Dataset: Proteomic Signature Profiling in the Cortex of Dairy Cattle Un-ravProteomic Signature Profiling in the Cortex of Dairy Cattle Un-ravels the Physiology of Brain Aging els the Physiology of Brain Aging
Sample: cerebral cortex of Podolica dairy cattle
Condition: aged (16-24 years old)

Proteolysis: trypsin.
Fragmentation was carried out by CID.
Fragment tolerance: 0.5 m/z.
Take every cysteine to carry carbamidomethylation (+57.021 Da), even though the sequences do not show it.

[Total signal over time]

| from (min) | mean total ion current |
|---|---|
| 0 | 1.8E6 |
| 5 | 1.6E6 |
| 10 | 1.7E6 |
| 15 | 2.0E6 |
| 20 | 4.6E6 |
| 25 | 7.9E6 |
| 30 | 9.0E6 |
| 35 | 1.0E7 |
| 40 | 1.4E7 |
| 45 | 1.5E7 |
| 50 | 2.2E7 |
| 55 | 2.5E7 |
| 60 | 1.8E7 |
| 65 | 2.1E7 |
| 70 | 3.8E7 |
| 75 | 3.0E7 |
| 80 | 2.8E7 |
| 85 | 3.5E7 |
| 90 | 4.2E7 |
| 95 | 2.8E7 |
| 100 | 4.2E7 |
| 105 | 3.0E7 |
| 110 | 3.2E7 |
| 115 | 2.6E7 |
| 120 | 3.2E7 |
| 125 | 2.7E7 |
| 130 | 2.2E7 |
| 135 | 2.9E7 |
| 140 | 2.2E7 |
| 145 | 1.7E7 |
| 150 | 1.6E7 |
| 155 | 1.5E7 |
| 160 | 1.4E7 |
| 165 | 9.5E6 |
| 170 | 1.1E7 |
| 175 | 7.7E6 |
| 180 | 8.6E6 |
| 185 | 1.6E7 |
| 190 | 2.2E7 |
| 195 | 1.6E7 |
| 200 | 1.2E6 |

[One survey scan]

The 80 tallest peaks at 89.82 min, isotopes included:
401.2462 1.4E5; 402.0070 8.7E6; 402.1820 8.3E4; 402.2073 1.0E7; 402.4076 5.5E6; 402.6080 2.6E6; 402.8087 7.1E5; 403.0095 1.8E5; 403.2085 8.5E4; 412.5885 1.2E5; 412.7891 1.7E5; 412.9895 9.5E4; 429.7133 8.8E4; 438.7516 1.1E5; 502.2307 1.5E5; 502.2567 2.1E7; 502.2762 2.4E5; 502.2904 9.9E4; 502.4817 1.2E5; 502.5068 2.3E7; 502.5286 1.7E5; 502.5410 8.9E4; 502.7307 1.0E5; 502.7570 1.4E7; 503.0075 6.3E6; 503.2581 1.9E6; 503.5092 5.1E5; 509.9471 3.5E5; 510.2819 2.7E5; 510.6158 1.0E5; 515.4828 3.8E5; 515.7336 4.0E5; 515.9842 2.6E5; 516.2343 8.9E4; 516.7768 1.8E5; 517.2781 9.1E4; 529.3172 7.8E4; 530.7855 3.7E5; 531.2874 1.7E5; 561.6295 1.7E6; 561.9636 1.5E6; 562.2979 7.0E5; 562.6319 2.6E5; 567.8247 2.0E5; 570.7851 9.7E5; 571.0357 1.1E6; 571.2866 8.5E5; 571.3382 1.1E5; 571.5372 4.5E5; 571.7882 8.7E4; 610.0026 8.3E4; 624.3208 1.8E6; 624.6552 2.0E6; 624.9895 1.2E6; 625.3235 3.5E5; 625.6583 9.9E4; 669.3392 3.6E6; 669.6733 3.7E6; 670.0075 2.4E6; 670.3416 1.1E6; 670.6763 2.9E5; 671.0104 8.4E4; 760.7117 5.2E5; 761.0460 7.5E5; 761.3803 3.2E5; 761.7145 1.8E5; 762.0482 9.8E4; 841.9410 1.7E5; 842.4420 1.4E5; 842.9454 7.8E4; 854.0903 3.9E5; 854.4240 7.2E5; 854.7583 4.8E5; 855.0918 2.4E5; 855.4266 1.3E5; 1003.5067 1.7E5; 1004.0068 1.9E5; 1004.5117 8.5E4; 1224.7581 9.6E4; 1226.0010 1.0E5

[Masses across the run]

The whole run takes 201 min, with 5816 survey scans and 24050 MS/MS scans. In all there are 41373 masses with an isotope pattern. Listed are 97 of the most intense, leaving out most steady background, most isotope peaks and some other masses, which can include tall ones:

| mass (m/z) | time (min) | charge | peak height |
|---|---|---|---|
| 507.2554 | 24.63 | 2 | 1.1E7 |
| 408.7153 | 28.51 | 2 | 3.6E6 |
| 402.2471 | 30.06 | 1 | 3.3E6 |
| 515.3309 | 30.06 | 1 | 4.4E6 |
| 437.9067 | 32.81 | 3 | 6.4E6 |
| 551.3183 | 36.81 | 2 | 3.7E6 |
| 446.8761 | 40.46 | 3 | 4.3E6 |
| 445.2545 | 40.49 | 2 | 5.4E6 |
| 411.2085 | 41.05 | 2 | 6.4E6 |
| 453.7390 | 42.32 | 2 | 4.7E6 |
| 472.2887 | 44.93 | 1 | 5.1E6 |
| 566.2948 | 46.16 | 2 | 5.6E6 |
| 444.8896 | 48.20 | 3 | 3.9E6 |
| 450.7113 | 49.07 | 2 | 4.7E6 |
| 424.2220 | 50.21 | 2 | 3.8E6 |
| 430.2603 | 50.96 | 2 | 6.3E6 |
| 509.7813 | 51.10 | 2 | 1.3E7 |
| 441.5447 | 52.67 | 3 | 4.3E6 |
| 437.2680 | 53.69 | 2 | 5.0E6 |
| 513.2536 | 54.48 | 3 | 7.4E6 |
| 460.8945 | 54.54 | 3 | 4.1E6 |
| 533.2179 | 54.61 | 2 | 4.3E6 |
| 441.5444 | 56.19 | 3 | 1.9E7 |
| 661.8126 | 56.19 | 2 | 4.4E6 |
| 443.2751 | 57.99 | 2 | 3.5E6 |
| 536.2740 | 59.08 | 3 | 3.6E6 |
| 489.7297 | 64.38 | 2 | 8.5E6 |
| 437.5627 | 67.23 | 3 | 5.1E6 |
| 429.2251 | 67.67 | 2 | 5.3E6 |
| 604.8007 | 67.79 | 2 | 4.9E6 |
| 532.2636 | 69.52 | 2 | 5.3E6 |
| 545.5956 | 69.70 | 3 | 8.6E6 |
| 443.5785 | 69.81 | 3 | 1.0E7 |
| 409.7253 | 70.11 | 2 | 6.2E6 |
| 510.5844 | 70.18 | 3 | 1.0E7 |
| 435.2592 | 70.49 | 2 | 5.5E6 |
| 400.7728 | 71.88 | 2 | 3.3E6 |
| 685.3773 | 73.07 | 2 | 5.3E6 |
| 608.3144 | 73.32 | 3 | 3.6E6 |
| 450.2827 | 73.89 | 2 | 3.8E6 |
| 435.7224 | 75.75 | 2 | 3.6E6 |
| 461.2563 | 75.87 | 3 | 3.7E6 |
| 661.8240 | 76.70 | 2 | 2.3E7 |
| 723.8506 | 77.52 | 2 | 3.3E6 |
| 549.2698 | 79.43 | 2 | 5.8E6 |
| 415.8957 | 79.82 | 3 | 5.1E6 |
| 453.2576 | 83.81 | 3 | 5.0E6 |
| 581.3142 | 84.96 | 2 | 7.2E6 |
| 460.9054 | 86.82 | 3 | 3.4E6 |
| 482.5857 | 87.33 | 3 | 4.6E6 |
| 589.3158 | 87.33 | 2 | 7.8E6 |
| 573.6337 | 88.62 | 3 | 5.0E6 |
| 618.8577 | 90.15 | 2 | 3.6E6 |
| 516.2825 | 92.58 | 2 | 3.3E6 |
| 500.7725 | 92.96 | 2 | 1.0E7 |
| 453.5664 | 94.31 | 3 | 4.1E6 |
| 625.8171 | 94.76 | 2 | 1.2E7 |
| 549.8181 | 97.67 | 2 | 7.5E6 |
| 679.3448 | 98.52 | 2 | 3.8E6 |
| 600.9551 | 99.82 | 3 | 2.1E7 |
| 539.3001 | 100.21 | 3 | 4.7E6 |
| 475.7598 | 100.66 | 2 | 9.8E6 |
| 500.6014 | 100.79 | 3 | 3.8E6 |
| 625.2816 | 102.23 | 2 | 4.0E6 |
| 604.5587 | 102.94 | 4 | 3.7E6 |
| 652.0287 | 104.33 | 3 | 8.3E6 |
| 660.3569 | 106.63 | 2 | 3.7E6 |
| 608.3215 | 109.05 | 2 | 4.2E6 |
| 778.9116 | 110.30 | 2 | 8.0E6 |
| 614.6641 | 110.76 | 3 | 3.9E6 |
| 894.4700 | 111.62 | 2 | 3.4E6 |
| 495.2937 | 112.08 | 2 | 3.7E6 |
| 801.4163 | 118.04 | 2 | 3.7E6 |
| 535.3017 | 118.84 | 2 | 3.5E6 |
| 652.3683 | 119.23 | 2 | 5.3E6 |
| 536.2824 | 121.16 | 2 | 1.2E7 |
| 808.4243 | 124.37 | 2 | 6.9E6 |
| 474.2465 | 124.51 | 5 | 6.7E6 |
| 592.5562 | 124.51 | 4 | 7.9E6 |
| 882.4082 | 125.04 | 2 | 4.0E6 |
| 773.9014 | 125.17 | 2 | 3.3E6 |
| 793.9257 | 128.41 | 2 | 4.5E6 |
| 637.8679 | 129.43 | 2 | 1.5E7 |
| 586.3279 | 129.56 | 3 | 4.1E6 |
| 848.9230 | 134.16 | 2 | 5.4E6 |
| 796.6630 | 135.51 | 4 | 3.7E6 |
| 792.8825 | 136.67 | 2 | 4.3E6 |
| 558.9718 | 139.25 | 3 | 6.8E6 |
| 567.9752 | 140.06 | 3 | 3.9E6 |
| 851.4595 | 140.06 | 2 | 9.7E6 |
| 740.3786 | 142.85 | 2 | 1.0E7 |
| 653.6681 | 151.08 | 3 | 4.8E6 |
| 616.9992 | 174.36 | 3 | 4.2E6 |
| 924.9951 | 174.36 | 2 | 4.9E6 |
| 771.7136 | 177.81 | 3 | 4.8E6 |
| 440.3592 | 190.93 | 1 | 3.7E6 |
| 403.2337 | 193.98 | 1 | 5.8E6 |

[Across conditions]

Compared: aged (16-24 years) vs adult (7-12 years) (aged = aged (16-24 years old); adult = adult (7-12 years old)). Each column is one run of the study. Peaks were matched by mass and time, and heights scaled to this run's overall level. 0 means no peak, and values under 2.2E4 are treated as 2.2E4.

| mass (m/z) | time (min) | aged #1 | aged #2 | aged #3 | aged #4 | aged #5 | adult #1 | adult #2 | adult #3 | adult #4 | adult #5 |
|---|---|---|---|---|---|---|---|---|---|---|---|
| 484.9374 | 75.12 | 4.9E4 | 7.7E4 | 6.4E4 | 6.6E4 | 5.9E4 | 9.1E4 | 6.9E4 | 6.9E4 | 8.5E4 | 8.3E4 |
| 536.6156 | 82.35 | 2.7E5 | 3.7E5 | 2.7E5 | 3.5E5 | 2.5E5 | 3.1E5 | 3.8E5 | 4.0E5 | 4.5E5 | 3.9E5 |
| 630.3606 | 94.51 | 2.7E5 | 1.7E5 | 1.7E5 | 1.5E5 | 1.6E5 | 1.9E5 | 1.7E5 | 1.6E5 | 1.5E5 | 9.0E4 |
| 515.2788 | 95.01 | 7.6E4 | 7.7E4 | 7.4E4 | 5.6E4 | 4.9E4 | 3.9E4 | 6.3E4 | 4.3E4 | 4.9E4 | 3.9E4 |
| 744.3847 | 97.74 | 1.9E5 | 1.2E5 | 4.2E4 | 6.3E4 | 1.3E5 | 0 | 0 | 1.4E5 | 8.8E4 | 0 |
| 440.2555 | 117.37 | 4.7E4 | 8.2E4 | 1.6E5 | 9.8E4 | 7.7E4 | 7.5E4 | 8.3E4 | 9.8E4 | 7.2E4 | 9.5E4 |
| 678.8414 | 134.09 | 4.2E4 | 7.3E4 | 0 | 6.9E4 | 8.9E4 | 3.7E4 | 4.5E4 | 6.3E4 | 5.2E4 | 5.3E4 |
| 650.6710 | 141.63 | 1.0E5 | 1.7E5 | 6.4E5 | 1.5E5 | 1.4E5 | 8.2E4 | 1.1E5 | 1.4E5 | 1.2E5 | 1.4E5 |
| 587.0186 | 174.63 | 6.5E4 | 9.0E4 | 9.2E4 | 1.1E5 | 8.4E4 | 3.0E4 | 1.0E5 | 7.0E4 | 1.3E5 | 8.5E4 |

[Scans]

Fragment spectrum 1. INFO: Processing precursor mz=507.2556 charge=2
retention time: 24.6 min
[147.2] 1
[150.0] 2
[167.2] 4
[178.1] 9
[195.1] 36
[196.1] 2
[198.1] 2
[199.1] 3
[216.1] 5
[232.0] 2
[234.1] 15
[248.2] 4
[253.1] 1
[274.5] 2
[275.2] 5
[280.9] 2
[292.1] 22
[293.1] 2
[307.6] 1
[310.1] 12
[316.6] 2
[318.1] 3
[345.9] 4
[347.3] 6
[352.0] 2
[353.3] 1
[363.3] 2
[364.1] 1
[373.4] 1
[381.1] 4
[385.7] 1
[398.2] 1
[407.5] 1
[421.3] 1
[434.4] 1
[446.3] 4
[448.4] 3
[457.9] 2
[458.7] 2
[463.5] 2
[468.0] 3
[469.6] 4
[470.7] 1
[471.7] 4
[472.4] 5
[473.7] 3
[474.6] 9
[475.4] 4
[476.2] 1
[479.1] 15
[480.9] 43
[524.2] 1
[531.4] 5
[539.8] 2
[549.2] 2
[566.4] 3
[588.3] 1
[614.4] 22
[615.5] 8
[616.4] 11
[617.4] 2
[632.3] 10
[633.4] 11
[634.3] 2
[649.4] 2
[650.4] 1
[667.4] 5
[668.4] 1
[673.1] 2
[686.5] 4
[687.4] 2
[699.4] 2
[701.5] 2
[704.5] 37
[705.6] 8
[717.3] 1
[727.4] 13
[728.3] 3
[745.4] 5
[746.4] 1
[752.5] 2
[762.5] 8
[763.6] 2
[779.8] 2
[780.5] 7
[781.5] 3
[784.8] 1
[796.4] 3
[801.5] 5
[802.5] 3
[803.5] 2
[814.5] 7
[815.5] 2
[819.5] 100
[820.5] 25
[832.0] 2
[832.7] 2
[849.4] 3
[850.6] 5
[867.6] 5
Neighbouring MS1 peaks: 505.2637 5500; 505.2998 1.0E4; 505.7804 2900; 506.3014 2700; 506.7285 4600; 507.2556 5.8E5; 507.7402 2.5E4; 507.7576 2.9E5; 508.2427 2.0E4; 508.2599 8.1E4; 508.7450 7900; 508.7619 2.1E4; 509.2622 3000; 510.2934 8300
Fragment annotation: 234.1 (y2 +SK), 347.3 (y3 +L), 448.4 (y4 +T), 633.4 (y6 +QG), 704.5 (y7 +A), 819.5 (y8 +D), 479.1 (y9++ +H), 195.1 (b2 +GH), 310.1 (b3 +D), 381.1 (b4 +A), 566.4 (b6 +QG), 667.4 (b7 +T), 780.5 (b8 +L), 867.6 (b9 +S), 616.4 (y6-NH3), 686.5 (y7-H2O), 801.5 (y8-H2O), 178.1 (b2-NH3), 292.1 (b3-H2O), 363.3 (b4-H2O), 762.5 (b8-H2O), 849.4 (b9-H2O), 167.2 (a2), 617.4 (y6-NH3 M+1), 634.3 (y6 M+1), 668.4 (b7 M+1), 705.6 (y7 M+1), 763.6 (b8-H2O M+1), 781.5 (b8 M+1), 820.5 (y8 M+1)
Peptide candidates:
#1 GHDAQGTLSK | 99%
From: Myelin basic protein (MBP, P02687)

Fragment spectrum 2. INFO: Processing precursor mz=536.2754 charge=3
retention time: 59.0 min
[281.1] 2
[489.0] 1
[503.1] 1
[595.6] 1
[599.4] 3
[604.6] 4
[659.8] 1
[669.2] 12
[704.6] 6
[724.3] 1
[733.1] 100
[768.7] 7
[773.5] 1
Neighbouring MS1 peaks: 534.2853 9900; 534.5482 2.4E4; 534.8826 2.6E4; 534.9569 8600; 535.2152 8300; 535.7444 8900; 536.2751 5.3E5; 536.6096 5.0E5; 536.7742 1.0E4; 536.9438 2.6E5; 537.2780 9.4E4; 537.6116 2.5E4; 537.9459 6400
Fragment annotation: 604.6 (y10++), 669.2 (y11++ +E), 704.6 (y12++ +A), 733.1 (y13++ +G), 768.7 (y14++ +A)
Peptide candidates:
#1 AAGAEEYAQQDVVKK | 90%
From: 2',3'-cyclic-nucleotide 3'-phosphodiesterase (CNP, P06623)

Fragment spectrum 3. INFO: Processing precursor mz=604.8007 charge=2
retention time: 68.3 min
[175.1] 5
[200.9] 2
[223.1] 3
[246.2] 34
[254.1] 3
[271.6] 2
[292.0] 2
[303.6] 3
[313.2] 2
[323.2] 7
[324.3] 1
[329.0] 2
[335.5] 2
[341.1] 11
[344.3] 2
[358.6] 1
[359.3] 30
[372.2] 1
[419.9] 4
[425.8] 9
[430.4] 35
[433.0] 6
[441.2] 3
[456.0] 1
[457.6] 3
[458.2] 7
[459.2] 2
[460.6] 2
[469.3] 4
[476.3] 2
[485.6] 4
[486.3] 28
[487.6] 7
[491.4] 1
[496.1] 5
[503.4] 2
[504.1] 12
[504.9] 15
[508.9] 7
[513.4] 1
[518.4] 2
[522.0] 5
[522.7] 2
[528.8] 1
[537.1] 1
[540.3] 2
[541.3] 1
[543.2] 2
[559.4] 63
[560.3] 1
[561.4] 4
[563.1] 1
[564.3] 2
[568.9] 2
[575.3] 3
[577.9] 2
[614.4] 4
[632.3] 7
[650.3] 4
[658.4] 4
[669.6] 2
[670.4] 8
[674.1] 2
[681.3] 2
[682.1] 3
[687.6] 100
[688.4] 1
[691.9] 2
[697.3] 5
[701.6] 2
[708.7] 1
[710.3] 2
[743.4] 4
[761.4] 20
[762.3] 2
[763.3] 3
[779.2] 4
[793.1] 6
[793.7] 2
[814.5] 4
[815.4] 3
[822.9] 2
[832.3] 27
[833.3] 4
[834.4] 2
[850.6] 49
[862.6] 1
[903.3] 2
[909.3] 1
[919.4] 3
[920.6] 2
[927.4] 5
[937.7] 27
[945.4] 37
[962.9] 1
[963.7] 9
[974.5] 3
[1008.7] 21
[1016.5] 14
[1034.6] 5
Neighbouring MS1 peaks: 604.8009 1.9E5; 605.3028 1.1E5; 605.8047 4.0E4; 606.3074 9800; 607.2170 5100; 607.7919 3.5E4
Fragment annotation: 246.2 (y2 +AR), 430.4 (y4 +AL), 559.4 (y5 +E), 687.6 (y6 +Q), 850.6 (y7 +Y), 425.8 (y7++), 937.7 (y8 +S), 1008.7 (y9 +A), 504.9 (y9++), 650.3 (b6), 963.7 (b9 +EAL), 1034.6 (b10 +A), 669.6 (y6-H2O), 670.4 (y6-NH3), 761.4 (b7-H2O), 832.3 (b8-H2O), 1016.5 (b10-H2O), 359.3 (b4 or y3), 560.3 (y5 M+1), 688.4 (y6 M+1), 762.3 (b7-H2O M+1), 833.3 (b8-H2O M+1)
Peptide candidates:
#1 EAASYQEALAR | 99%
From: Glial fibrillary acidic protein (GFAP, Q28115)

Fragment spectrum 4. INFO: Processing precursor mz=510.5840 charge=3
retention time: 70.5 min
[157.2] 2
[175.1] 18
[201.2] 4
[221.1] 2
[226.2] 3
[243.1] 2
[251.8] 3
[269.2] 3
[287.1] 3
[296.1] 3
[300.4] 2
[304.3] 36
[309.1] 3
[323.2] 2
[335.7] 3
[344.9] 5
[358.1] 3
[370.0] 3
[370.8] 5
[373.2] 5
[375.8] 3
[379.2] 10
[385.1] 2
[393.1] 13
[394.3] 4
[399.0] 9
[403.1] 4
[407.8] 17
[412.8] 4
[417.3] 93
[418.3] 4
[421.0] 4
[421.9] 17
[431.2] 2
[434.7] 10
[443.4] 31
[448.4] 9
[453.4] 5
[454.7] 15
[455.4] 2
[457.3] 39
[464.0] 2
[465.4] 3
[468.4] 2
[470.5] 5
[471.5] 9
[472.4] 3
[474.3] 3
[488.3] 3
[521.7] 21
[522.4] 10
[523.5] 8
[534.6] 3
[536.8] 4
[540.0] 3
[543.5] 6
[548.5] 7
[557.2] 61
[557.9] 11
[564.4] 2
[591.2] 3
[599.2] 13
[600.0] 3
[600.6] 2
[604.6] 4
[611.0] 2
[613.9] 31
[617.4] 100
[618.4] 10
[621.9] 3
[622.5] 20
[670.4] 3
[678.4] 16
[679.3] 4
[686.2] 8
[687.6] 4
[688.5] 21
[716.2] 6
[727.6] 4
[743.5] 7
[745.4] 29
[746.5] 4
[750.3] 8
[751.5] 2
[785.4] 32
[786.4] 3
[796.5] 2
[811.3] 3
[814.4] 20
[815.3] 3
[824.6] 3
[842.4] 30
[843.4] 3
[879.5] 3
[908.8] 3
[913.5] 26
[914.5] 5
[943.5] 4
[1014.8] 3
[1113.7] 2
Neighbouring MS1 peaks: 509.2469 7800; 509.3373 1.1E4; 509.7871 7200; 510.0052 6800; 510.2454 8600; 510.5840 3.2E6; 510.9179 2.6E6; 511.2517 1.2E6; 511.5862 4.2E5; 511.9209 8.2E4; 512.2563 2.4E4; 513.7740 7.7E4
Fragment annotation: 175.1 (y1 +R), 304.3 (y2 +E), 417.3 (y3 +L), 488.3 (y4 +A), 617.4 (y5 +E), 688.5 (y6 +A), 745.4 (y7 +G), 373.2 (y7++), 454.7 (y8++ +Y), 622.5 (b7), 785.4 (b8 +Y), 393.1 (b8++), 842.4 (b9 +G), 421.9 (b9++), 913.5 (b10 +A), 457.3 (b10++), 521.7 (b11++ +E), 557.2 (b12++ +A), 613.9 (b13++ +L), 670.4 (y6-H2O), 448.4 (b10-H2O++), 678.4 (b14++ or y13-H2O++), 418.3 (y3 M+1), 618.4 (y5 M+1), 746.5 (y7 M+1), 786.4 (b8 M+1), 843.4 (b9 M+1), 914.5 (b10 M+1)
Peptide candidates:
#1 VGGHAAEYGAEALER | 99%
From: Hemoglobin subunit alpha (HBA, P01966) (or a close relative)

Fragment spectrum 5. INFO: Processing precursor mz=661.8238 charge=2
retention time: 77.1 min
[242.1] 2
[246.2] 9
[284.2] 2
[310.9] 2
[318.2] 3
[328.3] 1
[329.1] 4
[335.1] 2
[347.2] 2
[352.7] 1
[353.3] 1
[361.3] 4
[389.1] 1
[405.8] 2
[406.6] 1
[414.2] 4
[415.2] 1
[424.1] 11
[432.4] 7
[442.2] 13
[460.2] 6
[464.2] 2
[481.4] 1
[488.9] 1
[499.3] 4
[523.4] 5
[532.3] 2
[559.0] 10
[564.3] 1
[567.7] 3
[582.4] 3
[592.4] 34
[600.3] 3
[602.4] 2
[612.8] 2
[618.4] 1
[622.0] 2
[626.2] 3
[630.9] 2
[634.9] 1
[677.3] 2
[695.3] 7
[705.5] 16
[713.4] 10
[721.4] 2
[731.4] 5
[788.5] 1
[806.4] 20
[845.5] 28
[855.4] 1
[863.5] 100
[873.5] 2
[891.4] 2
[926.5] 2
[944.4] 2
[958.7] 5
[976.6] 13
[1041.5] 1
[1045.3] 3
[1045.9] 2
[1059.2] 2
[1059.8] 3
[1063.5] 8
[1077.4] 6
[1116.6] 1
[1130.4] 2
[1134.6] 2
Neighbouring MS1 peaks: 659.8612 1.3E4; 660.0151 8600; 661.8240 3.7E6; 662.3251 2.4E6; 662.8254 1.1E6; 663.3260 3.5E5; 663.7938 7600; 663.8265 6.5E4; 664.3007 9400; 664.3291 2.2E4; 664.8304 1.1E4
Fragment annotation: 246.2 (y2 +AR), 361.3 (y3 +D), 592.4 (y5 +CA), 705.5 (y6 +L), 806.4 (y7 +T), 863.5 (y8 +G), 976.6 (y9 +I), 1063.5 (y10 +S), 460.2 (b5), 731.4 (b8 +GTL), 891.4 (b9 +C), 1077.4 (b11 +AD), 414.2 (y4-H2O), 845.5 (y8-H2O), 958.7 (y9-H2O), 559.0 (y11-H2O++), 242.1 (b3-H2O), 329.1 (b4-H2O), 442.2 (b5-H2O), 499.3 (b6-H2O), 600.3 (b7-H2O), 713.4 (b8-H2O), 873.5 (b9-H2O), 415.2 (y4-H2O M+1)
Peptide candidates:
#1 TSASIGTLCADAR | 99%
From: Myelin proteolipid protein (PLP1, P04116)

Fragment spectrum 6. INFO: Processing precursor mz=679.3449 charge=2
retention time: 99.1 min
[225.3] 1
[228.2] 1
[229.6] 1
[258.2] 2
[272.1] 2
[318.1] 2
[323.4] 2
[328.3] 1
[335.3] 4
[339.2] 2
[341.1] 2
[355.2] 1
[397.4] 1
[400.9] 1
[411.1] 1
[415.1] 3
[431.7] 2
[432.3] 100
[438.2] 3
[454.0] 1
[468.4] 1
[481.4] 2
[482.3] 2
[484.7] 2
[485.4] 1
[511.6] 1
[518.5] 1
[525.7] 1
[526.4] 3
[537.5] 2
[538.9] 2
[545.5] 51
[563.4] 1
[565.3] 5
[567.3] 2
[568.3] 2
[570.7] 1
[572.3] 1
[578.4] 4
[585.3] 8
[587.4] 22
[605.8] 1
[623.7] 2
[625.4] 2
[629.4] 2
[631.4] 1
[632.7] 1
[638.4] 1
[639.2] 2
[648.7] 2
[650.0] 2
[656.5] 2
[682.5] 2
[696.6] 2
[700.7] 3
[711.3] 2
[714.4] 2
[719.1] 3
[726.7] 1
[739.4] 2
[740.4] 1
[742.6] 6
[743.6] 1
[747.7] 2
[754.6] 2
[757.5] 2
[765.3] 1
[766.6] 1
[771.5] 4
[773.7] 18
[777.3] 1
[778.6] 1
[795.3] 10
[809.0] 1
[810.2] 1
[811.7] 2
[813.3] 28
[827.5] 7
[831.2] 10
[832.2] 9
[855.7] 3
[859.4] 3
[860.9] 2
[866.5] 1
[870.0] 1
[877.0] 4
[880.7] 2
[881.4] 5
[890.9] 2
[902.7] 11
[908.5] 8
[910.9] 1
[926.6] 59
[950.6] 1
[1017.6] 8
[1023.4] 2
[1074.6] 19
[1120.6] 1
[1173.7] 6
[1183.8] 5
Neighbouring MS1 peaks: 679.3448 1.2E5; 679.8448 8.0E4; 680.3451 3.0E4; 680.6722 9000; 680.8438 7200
Fragment annotation: 335.3 (y2 +CR), 432.3 (y3 +P), 545.5 (y4 +L), 773.7 (y6 +VE), 902.7 (y7 +E), 1017.6 (y8 +D), 1074.6 (y9 +G), 1173.7 (y10 +V), 587.4 (y10++), 585.3 (b6), 813.3 (b8 +VE), 926.6 (b9 +L), 1183.8 (b11 +PC), 323.4 (b4-H2O), 438.2 (b5-H2O), 795.3 (b8-H2O), 908.5 (b9-H2O)
Peptide candidates:
#1 ALVGDEVELPCR | 99%
From: Myelin-oligodendrocyte glycoprotein (MOG, P55803)

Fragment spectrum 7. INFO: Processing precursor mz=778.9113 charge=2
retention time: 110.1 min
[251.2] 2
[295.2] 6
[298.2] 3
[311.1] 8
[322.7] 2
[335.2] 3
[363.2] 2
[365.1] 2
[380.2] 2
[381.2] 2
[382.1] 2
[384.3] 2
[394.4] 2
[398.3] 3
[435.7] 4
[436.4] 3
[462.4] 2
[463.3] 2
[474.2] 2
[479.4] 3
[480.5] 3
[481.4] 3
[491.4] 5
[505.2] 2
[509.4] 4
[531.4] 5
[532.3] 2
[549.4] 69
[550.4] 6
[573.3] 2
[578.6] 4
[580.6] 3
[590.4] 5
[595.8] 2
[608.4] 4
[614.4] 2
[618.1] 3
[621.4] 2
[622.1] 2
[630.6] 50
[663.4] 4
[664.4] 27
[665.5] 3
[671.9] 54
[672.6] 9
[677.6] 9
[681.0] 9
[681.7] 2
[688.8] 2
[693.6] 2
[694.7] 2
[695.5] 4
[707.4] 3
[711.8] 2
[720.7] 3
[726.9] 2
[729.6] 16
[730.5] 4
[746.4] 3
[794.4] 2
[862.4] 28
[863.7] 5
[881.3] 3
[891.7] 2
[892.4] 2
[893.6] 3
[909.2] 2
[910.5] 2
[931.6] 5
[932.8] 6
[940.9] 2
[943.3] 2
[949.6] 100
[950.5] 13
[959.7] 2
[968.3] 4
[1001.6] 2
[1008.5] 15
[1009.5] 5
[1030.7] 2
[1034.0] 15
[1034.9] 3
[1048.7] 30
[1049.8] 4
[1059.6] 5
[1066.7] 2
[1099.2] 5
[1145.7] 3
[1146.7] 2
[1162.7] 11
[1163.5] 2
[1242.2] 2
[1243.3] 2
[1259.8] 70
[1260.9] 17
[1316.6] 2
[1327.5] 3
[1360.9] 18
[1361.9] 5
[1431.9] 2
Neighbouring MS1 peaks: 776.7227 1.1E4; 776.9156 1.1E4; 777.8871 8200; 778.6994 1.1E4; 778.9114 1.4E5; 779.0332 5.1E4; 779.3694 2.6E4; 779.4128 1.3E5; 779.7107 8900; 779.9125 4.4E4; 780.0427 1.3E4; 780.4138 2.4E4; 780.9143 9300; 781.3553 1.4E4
Fragment annotation: 335.2 (y2 +CR), 436.4 (y3 +T), 549.4 (y4 +L), 664.4 (y5 +D), 862.4 (y7 +VV), 949.6 (y8 +S), 1048.7 (y9 +V), 1162.7 (y10 +N), 1259.8 (y11 +P), 630.6 (y11++), 1360.9 (y12 +T), 681.0 (y12++), 729.6 (y13++ +P), 298.2 (b3 +VPT), 509.4 (b5 +PN), 608.4 (b6 +V), 695.5 (b7 +S), 893.6 (b9 +VV), 1008.5 (b10 +D), 531.4 (y4-H2O), 746.4 (y6-NH3), 931.6 (y8-H2O), 1145.7 (y10-NH3), 671.9 (y12-H2O++), 491.4 (b5-H2O), 590.4 (b6-H2O), 550.4 (y4 M+1), 665.5 (y5 M+1), 950.5 (y8 M+1), 1009.5 (b10 M+1), 1049.8 (y9 M+1), 1146.7 (y10-NH3 M+1), 1260.9 (y11 M+1), 1361.9 (y12 M+1)
Peptide candidates:
#1 VPTPNVSVVDLTCR | 99%
From: Glyceraldehyde-3-phosphate dehydrogenase (GAPDH, P10096)

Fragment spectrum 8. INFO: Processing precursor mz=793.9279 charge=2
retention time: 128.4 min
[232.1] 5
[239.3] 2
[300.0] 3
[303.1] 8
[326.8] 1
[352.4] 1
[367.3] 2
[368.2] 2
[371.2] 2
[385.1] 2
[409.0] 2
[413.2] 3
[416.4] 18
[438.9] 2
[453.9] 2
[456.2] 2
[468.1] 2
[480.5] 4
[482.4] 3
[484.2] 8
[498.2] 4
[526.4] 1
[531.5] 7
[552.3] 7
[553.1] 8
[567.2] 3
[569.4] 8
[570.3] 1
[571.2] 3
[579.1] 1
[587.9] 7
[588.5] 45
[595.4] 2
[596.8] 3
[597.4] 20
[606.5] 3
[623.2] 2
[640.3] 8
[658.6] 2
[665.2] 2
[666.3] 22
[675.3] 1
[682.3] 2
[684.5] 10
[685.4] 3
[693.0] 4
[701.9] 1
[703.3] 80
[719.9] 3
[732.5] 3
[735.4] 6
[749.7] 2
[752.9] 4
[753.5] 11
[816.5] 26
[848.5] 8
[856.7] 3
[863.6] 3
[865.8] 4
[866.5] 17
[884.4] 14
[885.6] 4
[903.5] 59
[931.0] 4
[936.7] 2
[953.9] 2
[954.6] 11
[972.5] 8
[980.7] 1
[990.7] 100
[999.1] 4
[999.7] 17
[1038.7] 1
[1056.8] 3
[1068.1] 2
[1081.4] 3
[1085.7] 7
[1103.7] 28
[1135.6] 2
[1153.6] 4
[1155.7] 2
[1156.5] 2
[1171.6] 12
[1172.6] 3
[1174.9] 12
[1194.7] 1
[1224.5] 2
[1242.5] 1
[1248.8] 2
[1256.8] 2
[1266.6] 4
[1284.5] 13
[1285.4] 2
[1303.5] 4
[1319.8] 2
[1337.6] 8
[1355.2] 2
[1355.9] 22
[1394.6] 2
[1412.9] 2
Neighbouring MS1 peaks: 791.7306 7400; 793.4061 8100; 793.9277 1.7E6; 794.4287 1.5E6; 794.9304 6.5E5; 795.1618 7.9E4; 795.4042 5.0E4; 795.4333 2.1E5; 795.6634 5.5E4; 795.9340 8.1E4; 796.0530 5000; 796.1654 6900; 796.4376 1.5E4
Fragment annotation: 232.1 (y2 +GR), 303.1 (y3 +A), 416.4 (y4 +L), 531.5 (y5 +D), 588.5 (y6 +G), 703.3 (y7 +D), 816.5 (y8 +L), 903.5 (y9 +S), 990.7 (y10 +S), 1103.7 (y11 +L), 1174.9 (y12 +A), 587.9 (y12++), 413.2 (b4), 597.4 (b6 +AL), 684.5 (b7 +S), 884.4 (b9 +SL), 999.7 (b10 +D), 1056.8 (b11 +G), 1171.6 (b12 +D), 1284.5 (b13 +L), 1355.9 (b14 +A), 972.5 (y10-H2O), 1085.7 (y11-H2O), 666.3 (b7-H2O), 753.5 (b8-H2O), 866.5 (b9-H2O), 1153.6 (b12-H2O), 1266.6 (b13-H2O), 569.4 (a6), 1256.8 (a13), 1172.6 (b12 M+1), 1285.4 (b13 M+1)
Peptide candidates:
#1 LAVEALSSLDGDLAGR | 99%
From: Creatine kinase B-type (CKB, Q5EA61)

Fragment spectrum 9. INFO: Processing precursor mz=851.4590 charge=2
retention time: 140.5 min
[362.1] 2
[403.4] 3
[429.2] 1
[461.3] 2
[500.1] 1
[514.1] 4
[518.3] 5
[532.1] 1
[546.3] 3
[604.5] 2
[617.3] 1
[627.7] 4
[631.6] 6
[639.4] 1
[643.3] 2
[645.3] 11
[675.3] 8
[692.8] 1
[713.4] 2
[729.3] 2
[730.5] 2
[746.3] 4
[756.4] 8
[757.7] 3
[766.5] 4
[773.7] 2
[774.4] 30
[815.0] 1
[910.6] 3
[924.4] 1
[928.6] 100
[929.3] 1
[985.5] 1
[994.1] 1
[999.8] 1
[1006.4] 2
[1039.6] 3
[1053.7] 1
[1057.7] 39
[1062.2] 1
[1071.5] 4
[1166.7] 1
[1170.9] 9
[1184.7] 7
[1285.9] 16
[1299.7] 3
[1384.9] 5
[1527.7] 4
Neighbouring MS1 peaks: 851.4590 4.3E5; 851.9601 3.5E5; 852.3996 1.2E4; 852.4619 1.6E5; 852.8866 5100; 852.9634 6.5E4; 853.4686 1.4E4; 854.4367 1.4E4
Fragment annotation: 403.4 (y3 +EVR), 518.3 (y4 +D), 631.6 (y5 +I), 928.6 (y8 +PTV), 1057.7 (y9 +E), 1170.9 (y10 +L), 1285.9 (y11 +D), 1384.9 (y12 +V), 766.5 (y13++ +F), 645.3 (b6), 774.4 (b7 +E), 1071.5 (b10 +PTV), 1184.7 (b11 +I), 1299.7 (b12 +D), 1527.7 (b14 +EV), 910.6 (y8-H2O), 1039.6 (y9-H2O), 627.7 (b6-H2O), 756.4 (b7-H2O)
Peptide candidates:
#1 AVFVDLEPTVIDEVR | 99%
From: Tubulin alpha-1B chain (P81947) (or a close relative)

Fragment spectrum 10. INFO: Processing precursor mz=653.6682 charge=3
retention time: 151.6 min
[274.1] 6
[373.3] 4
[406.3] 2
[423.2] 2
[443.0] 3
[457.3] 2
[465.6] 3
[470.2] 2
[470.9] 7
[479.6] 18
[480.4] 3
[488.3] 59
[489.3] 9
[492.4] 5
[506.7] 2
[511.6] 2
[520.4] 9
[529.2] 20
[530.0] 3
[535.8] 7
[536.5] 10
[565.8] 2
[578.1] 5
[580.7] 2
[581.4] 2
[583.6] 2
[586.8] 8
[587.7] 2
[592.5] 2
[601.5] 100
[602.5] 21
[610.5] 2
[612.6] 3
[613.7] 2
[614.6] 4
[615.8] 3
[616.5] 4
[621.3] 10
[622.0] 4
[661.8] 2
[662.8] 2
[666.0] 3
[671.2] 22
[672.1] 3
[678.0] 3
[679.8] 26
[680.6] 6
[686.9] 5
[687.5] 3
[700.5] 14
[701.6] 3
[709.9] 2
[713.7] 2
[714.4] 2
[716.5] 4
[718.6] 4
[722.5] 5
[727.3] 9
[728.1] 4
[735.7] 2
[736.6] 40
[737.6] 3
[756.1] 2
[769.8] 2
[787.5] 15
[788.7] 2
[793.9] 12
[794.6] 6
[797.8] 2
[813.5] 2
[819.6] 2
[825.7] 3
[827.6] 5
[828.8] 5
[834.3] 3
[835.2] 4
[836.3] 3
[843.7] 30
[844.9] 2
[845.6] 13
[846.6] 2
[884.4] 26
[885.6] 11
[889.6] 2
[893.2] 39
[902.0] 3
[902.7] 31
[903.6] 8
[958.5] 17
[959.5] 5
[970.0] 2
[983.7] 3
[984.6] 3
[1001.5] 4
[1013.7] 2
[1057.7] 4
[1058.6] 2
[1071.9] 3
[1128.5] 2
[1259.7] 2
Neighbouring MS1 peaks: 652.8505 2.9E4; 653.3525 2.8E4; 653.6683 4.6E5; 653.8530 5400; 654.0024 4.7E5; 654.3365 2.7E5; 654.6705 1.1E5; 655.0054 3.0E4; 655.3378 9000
Fragment annotation: 274.1 (y2 +VR), 373.3 (y3 +V), 488.3 (y4 +D), 601.5 (y5 +L), 700.5 (y6 +V), 787.5 (y7 +S), 902.7 (y8 +D), 1001.5 (y9 +V), 716.5 (b7), 845.6 (b8 +E), 958.5 (b9 +L), 479.6 (b9++), 529.2 (b10++ +V), 586.8 (b11++ +D), 1259.7 (b12 +S), 679.8 (b13++ +V), 736.6 (b14++ +L), 793.9 (b15++ +D), 843.7 (b16++ +V), 893.2 (b17++ +V), 520.4 (b10-H2O++), 621.3 (b12-H2O++), 671.2 (b13-H2O++), 727.3 (b14-H2O++), 489.3 (y4 M+1), 602.5 (y5 M+1), 701.6 (y6 M+1), 846.6 (b8 M+1), 903.6 (y8 M+1), 959.5 (b9 M+1)
Peptide candidates:
#1 GHYTEGAELVDSVLDVVR | 99%
From: Tubulin beta-2B chain (TUBB2B, Q6B856) (or a close relative)

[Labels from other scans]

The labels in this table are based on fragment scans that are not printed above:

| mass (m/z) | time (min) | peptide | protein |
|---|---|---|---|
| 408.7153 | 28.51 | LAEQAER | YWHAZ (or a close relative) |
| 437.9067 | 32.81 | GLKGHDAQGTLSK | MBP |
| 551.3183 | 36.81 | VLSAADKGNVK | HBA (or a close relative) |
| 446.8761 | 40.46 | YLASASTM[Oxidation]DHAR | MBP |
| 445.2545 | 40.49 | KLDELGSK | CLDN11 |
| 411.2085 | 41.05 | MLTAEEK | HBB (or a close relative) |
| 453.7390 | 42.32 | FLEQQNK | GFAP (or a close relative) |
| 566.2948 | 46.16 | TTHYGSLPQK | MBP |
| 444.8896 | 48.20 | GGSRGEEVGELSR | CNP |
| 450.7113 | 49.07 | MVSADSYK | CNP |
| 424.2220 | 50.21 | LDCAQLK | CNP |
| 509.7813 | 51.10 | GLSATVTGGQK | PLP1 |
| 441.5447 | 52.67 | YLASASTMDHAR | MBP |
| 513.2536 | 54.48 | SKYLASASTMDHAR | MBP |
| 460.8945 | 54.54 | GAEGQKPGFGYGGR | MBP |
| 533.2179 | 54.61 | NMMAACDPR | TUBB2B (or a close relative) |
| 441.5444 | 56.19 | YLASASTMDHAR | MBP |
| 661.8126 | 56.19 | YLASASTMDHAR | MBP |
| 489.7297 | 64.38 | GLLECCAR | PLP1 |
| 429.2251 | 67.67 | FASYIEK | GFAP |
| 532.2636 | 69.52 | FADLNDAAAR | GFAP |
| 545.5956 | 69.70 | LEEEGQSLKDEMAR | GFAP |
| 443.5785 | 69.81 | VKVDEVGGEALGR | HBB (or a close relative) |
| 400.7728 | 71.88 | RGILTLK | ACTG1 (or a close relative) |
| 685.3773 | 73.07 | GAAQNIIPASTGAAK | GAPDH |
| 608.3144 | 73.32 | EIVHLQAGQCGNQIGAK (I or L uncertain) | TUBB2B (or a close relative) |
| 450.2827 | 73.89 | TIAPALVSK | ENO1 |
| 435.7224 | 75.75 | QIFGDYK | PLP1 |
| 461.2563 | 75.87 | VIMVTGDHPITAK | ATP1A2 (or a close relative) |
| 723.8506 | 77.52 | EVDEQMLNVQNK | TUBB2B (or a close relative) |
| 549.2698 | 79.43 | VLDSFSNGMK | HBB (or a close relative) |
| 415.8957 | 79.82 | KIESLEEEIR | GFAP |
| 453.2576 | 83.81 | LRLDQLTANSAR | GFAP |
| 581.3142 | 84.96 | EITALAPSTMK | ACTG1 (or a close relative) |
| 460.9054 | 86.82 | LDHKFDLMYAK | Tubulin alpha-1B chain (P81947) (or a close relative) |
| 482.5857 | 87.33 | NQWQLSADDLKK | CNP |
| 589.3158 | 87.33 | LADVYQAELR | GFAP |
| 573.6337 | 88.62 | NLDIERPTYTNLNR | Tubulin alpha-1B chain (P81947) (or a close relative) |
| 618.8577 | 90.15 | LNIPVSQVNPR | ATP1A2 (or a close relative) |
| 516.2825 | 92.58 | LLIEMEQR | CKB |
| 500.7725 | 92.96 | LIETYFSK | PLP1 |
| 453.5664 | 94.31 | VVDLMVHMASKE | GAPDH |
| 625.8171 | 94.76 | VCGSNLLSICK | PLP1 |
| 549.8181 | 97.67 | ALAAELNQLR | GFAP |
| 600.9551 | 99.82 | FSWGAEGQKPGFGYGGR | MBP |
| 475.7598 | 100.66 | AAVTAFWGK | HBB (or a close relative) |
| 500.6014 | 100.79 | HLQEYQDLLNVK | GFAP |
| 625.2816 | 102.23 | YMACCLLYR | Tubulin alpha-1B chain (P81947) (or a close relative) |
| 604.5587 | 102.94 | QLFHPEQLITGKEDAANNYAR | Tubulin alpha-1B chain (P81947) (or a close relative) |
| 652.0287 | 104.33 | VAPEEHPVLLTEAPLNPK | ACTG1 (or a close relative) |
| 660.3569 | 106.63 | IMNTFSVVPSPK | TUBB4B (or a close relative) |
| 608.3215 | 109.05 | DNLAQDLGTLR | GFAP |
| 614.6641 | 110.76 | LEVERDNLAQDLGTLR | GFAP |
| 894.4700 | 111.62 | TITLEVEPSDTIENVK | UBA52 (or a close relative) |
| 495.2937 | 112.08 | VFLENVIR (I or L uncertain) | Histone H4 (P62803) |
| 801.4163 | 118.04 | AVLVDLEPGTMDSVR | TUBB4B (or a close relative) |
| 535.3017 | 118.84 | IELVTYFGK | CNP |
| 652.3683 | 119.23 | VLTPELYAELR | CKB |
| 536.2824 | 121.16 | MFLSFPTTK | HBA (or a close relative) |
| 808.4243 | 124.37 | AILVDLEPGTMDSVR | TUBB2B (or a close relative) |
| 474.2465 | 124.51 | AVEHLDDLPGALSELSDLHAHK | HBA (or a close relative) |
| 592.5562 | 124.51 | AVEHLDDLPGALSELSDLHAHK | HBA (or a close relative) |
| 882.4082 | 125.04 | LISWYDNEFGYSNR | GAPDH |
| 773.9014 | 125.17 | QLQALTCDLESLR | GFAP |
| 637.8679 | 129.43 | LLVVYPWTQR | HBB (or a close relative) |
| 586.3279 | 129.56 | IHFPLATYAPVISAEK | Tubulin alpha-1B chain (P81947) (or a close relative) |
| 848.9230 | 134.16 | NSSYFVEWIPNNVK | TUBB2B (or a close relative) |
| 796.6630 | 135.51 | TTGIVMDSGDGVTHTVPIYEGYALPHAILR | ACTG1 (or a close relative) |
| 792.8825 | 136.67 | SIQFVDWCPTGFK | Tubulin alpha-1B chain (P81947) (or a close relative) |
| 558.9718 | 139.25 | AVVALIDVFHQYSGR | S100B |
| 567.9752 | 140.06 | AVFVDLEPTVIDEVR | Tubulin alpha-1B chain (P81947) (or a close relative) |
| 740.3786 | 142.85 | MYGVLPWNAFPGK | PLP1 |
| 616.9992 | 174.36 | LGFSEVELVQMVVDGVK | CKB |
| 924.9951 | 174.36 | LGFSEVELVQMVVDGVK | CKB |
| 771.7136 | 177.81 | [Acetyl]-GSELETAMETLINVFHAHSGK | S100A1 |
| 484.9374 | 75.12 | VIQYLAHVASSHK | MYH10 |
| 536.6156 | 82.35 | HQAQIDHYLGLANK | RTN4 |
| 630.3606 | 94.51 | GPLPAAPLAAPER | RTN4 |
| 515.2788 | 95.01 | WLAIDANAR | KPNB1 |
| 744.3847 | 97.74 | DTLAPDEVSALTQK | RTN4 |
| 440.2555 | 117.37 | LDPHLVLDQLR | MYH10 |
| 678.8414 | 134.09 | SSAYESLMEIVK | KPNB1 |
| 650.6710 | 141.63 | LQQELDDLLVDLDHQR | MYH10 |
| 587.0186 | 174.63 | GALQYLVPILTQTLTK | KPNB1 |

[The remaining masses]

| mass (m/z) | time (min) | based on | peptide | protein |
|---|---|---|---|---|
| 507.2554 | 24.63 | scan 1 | GHDAQGTLSK | MBP |
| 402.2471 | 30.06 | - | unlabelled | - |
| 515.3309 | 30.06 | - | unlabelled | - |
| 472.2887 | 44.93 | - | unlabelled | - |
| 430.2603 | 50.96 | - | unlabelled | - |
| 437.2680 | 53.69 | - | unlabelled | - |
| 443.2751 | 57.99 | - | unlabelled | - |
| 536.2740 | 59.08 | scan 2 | AAGAEEYAQQDVVKK | CNP |
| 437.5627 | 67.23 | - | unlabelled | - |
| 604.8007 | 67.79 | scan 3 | EAASYQEALAR | GFAP |
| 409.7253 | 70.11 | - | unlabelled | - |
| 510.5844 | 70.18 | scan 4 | VGGHAAEYGAEALER | HBA (or a close relative) |
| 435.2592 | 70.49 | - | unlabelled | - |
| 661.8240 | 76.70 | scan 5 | TSASIGTLCADAR | PLP1 |
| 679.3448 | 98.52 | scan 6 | ALVGDEVELPCR | MOG |
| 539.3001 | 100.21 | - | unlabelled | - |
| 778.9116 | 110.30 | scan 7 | VPTPNVSVVDLTCR | GAPDH |
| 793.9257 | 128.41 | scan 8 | LAVEALSSLDGDLAGR | CKB |
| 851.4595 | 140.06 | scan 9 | AVFVDLEPTVIDEVR | Tubulin alpha-1B chain (P81947) (or a close relative) |
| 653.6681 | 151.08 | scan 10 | GHYTEGAELVDSVLDVVR | TUBB2B (or a close relative) |
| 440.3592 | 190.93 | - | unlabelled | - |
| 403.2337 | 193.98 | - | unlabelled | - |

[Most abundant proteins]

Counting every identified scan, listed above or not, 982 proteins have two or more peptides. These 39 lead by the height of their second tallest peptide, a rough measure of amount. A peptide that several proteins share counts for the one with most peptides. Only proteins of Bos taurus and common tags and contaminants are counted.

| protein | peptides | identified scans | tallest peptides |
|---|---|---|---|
| Myelin basic protein (MBP, P02687) | 30 | 209 | 2.1E7 2.1E7 2.0E7 |
| Trypsin (P00761, Sus scrofa), a common contaminant | 5 | 22 | 4.7E7 1.9E7 2.1E6 |
| Myelin proteolipid protein (PLP1, P04116) | 13 | 64 | 2.3E7 1.3E7 1.2E7 |
| Hemoglobin subunit beta (HBB, P02070) | 20 | 69 | 1.5E7 1.0E7 9.8E6 |
| Hemoglobin subunit alpha (HBA, P01966) | 14 | 52 | 1.2E7 1.0E7 9.0E6 |
| Actin, cytoplasmic 2 (ACTG1, P63258) | 33 | 118 | 1.1E7 9.7E6 8.3E6 |
| Glial fibrillary acidic protein (GFAP, Q28115) | 67 | 172 | 8.6E6 7.8E6 7.5E6 |
| Tubulin beta-2B chain (TUBB2B, Q6B856) | 38 | 154 | 7.0E6 6.9E6 5.4E6 |
| Tubulin alpha-1B chain (P81947) (or a close relative) | 33 | 115 | 9.7E6 6.0E6 5.8E6 |
| Glyceraldehyde-3-phosphate dehydrogenase (GAPDH, P10096) | 29 | 85 | 8.0E6 5.3E6 4.1E6 |
| 2',3'-cyclic-nucleotide 3'-phosphodiesterase (CNP, P06623) | 51 | 137 | 6.0E6 5.1E6 4.7E6 |
| Creatine kinase B-type (CKB, Q5EA61) | 28 | 79 | 5.3E6 4.9E6 4.5E6 |
| Tubulin beta-4B chain (TUBB4B, Q3MHM5) | 9 | 26 | 3.7E6 3.7E6 2.5E6 |
| Histone H4 (P62803) | 11 | 18 | 3.8E6 3.7E6 2.3E6 |
| Sodium/potassium-transporting ATPase subunit alpha-2 (ATP1A2, A2VDL6) | 55 | 81 | 3.7E6 3.6E6 2.8E6 |
| 14-3-3 protein zeta/delta (YWHAZ, P63103) | 28 | 45 | 5.5E6 3.6E6 2.0E6 |
| Dihydropyrimidinase-related protein 2 (DPYSL2, O02675) | 34 | 77 | 3.2E6 3.1E6 2.4E6 |
| Calmodulin (CALM, P62157) | 12 | 32 | 2.8E6 2.6E6 2.5E6 |
| ATP synthase F(1) complex catalytic subunit beta, mitochondrial (ATP5F1B, P00829) | 29 | 69 | 2.9E6 2.5E6 1.7E6 |
| Phosphatidylethanolamine-binding protein 1 (PEBP1, P13696) | 19 | 26 | 3.3E6 2.5E6 2.3E6 |
| Neurofilament light polypeptide (NEFL, P02548) | 44 | 77 | 2.4E6 2.3E6 2.0E6 |
| Ubiquitin carboxyl-terminal hydrolase isozyme L1 (UCHL1, P23356) | 16 | 40 | 2.5E6 2.3E6 2.2E6 |
| L-lactate dehydrogenase B chain (LDHB, Q5E9B1) | 19 | 25 | 2.4E6 2.2E6 1.8E6 |
| Neurofilament medium polypeptide (NEFM, O77788) | 69 | 109 | 2.5E6 2.1E6 2.1E6 |
| Guanine nucleotide-binding protein G(o) subunit alpha (GNAO1, P08239) | 25 | 47 | 3.8E6 2.0E6 1.4E6 |
| Albumin (ALB, P02769) | 54 | 95 | 2.4E6 1.9E6 1.8E6 |
| ATP synthase F(1) complex subunit alpha, mitochondrial (ATP5F1A, P19483) | 41 | 65 | 2.0E6 1.9E6 1.8E6 |
| Pyruvate kinase (PKM, A0AAA9RXQ2) | 42 | 67 | 1.8E6 1.8E6 1.6E6 |
| Heat shock cognate 71 kDa protein (HSPA8, P19120) | 37 | 63 | 2.0E6 1.8E6 1.5E6 |
| Tubulin beta-3 chain (TUBB3, Q2T9S0) | 15 | 35 | 1.9E6 1.8E6 1.0E6 |
| Sodium/potassium-transporting ATPase subunit beta (ATP1B1, G3MWR4) | 17 | 34 | 2.0E6 1.8E6 1.3E6 |
| Peptidyl-prolyl cis-trans isomerase A (PPIA, P62935) | 14 | 22 | 2.2E6 1.8E6 1.4E6 |
| Histone H2A.J (H2AJ, Q3ZBX9) (or a close relative) | 13 | 22 | 2.8E6 1.8E6 1.3E6 |
| Fructose-bisphosphate aldolase (ALDOC, A0A3S5ZPB0) | 35 | 62 | 1.9E6 1.7E6 1.4E6 |
| Triosephosphate isomerase (TPI1, Q5E956) | 22 | 39 | 1.7E6 1.7E6 1.6E6 |
| Carbonic anhydrase 3 (CA3, Q3SZX4) | 17 | 25 | 2.2E6 1.7E6 1.5E6 |
| Alpha-enolase (ENO1, Q9XSJ4) | 33 | 54 | 3.8E6 1.6E6 1.3E6 |
| Tubulin alpha-4A chain (TUBA4A, P81948) | 6 | 10 | 1.9E6 1.6E6 1.6E6 |
| Malate dehydrogenase, cytoplasmic (MDH1, Q3T145) | 18 | 33 | 1.9E6 1.5E6 1.5E6 |

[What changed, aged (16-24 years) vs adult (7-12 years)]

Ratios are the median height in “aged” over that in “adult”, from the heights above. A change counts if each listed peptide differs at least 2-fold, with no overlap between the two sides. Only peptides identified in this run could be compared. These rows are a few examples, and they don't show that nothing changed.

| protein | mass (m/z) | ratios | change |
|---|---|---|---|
| Importin subunit beta-1 (KPNB1, E1BFV0) | 515.2788, 587.0186, 678.8414 | 1.7, 1.1, 1.3 | not clearly different |
| Reticulon (RTN4, F1N405) | 536.6156, 630.3606, 744.3847 | 0.69, 1.1, over 5.5 | not clearly different |
| Myosin-10 (MYH10, Q27991) | 650.6710, 484.9374, 440.2555 | 1.2, 0.77, 0.99 | not clearly different |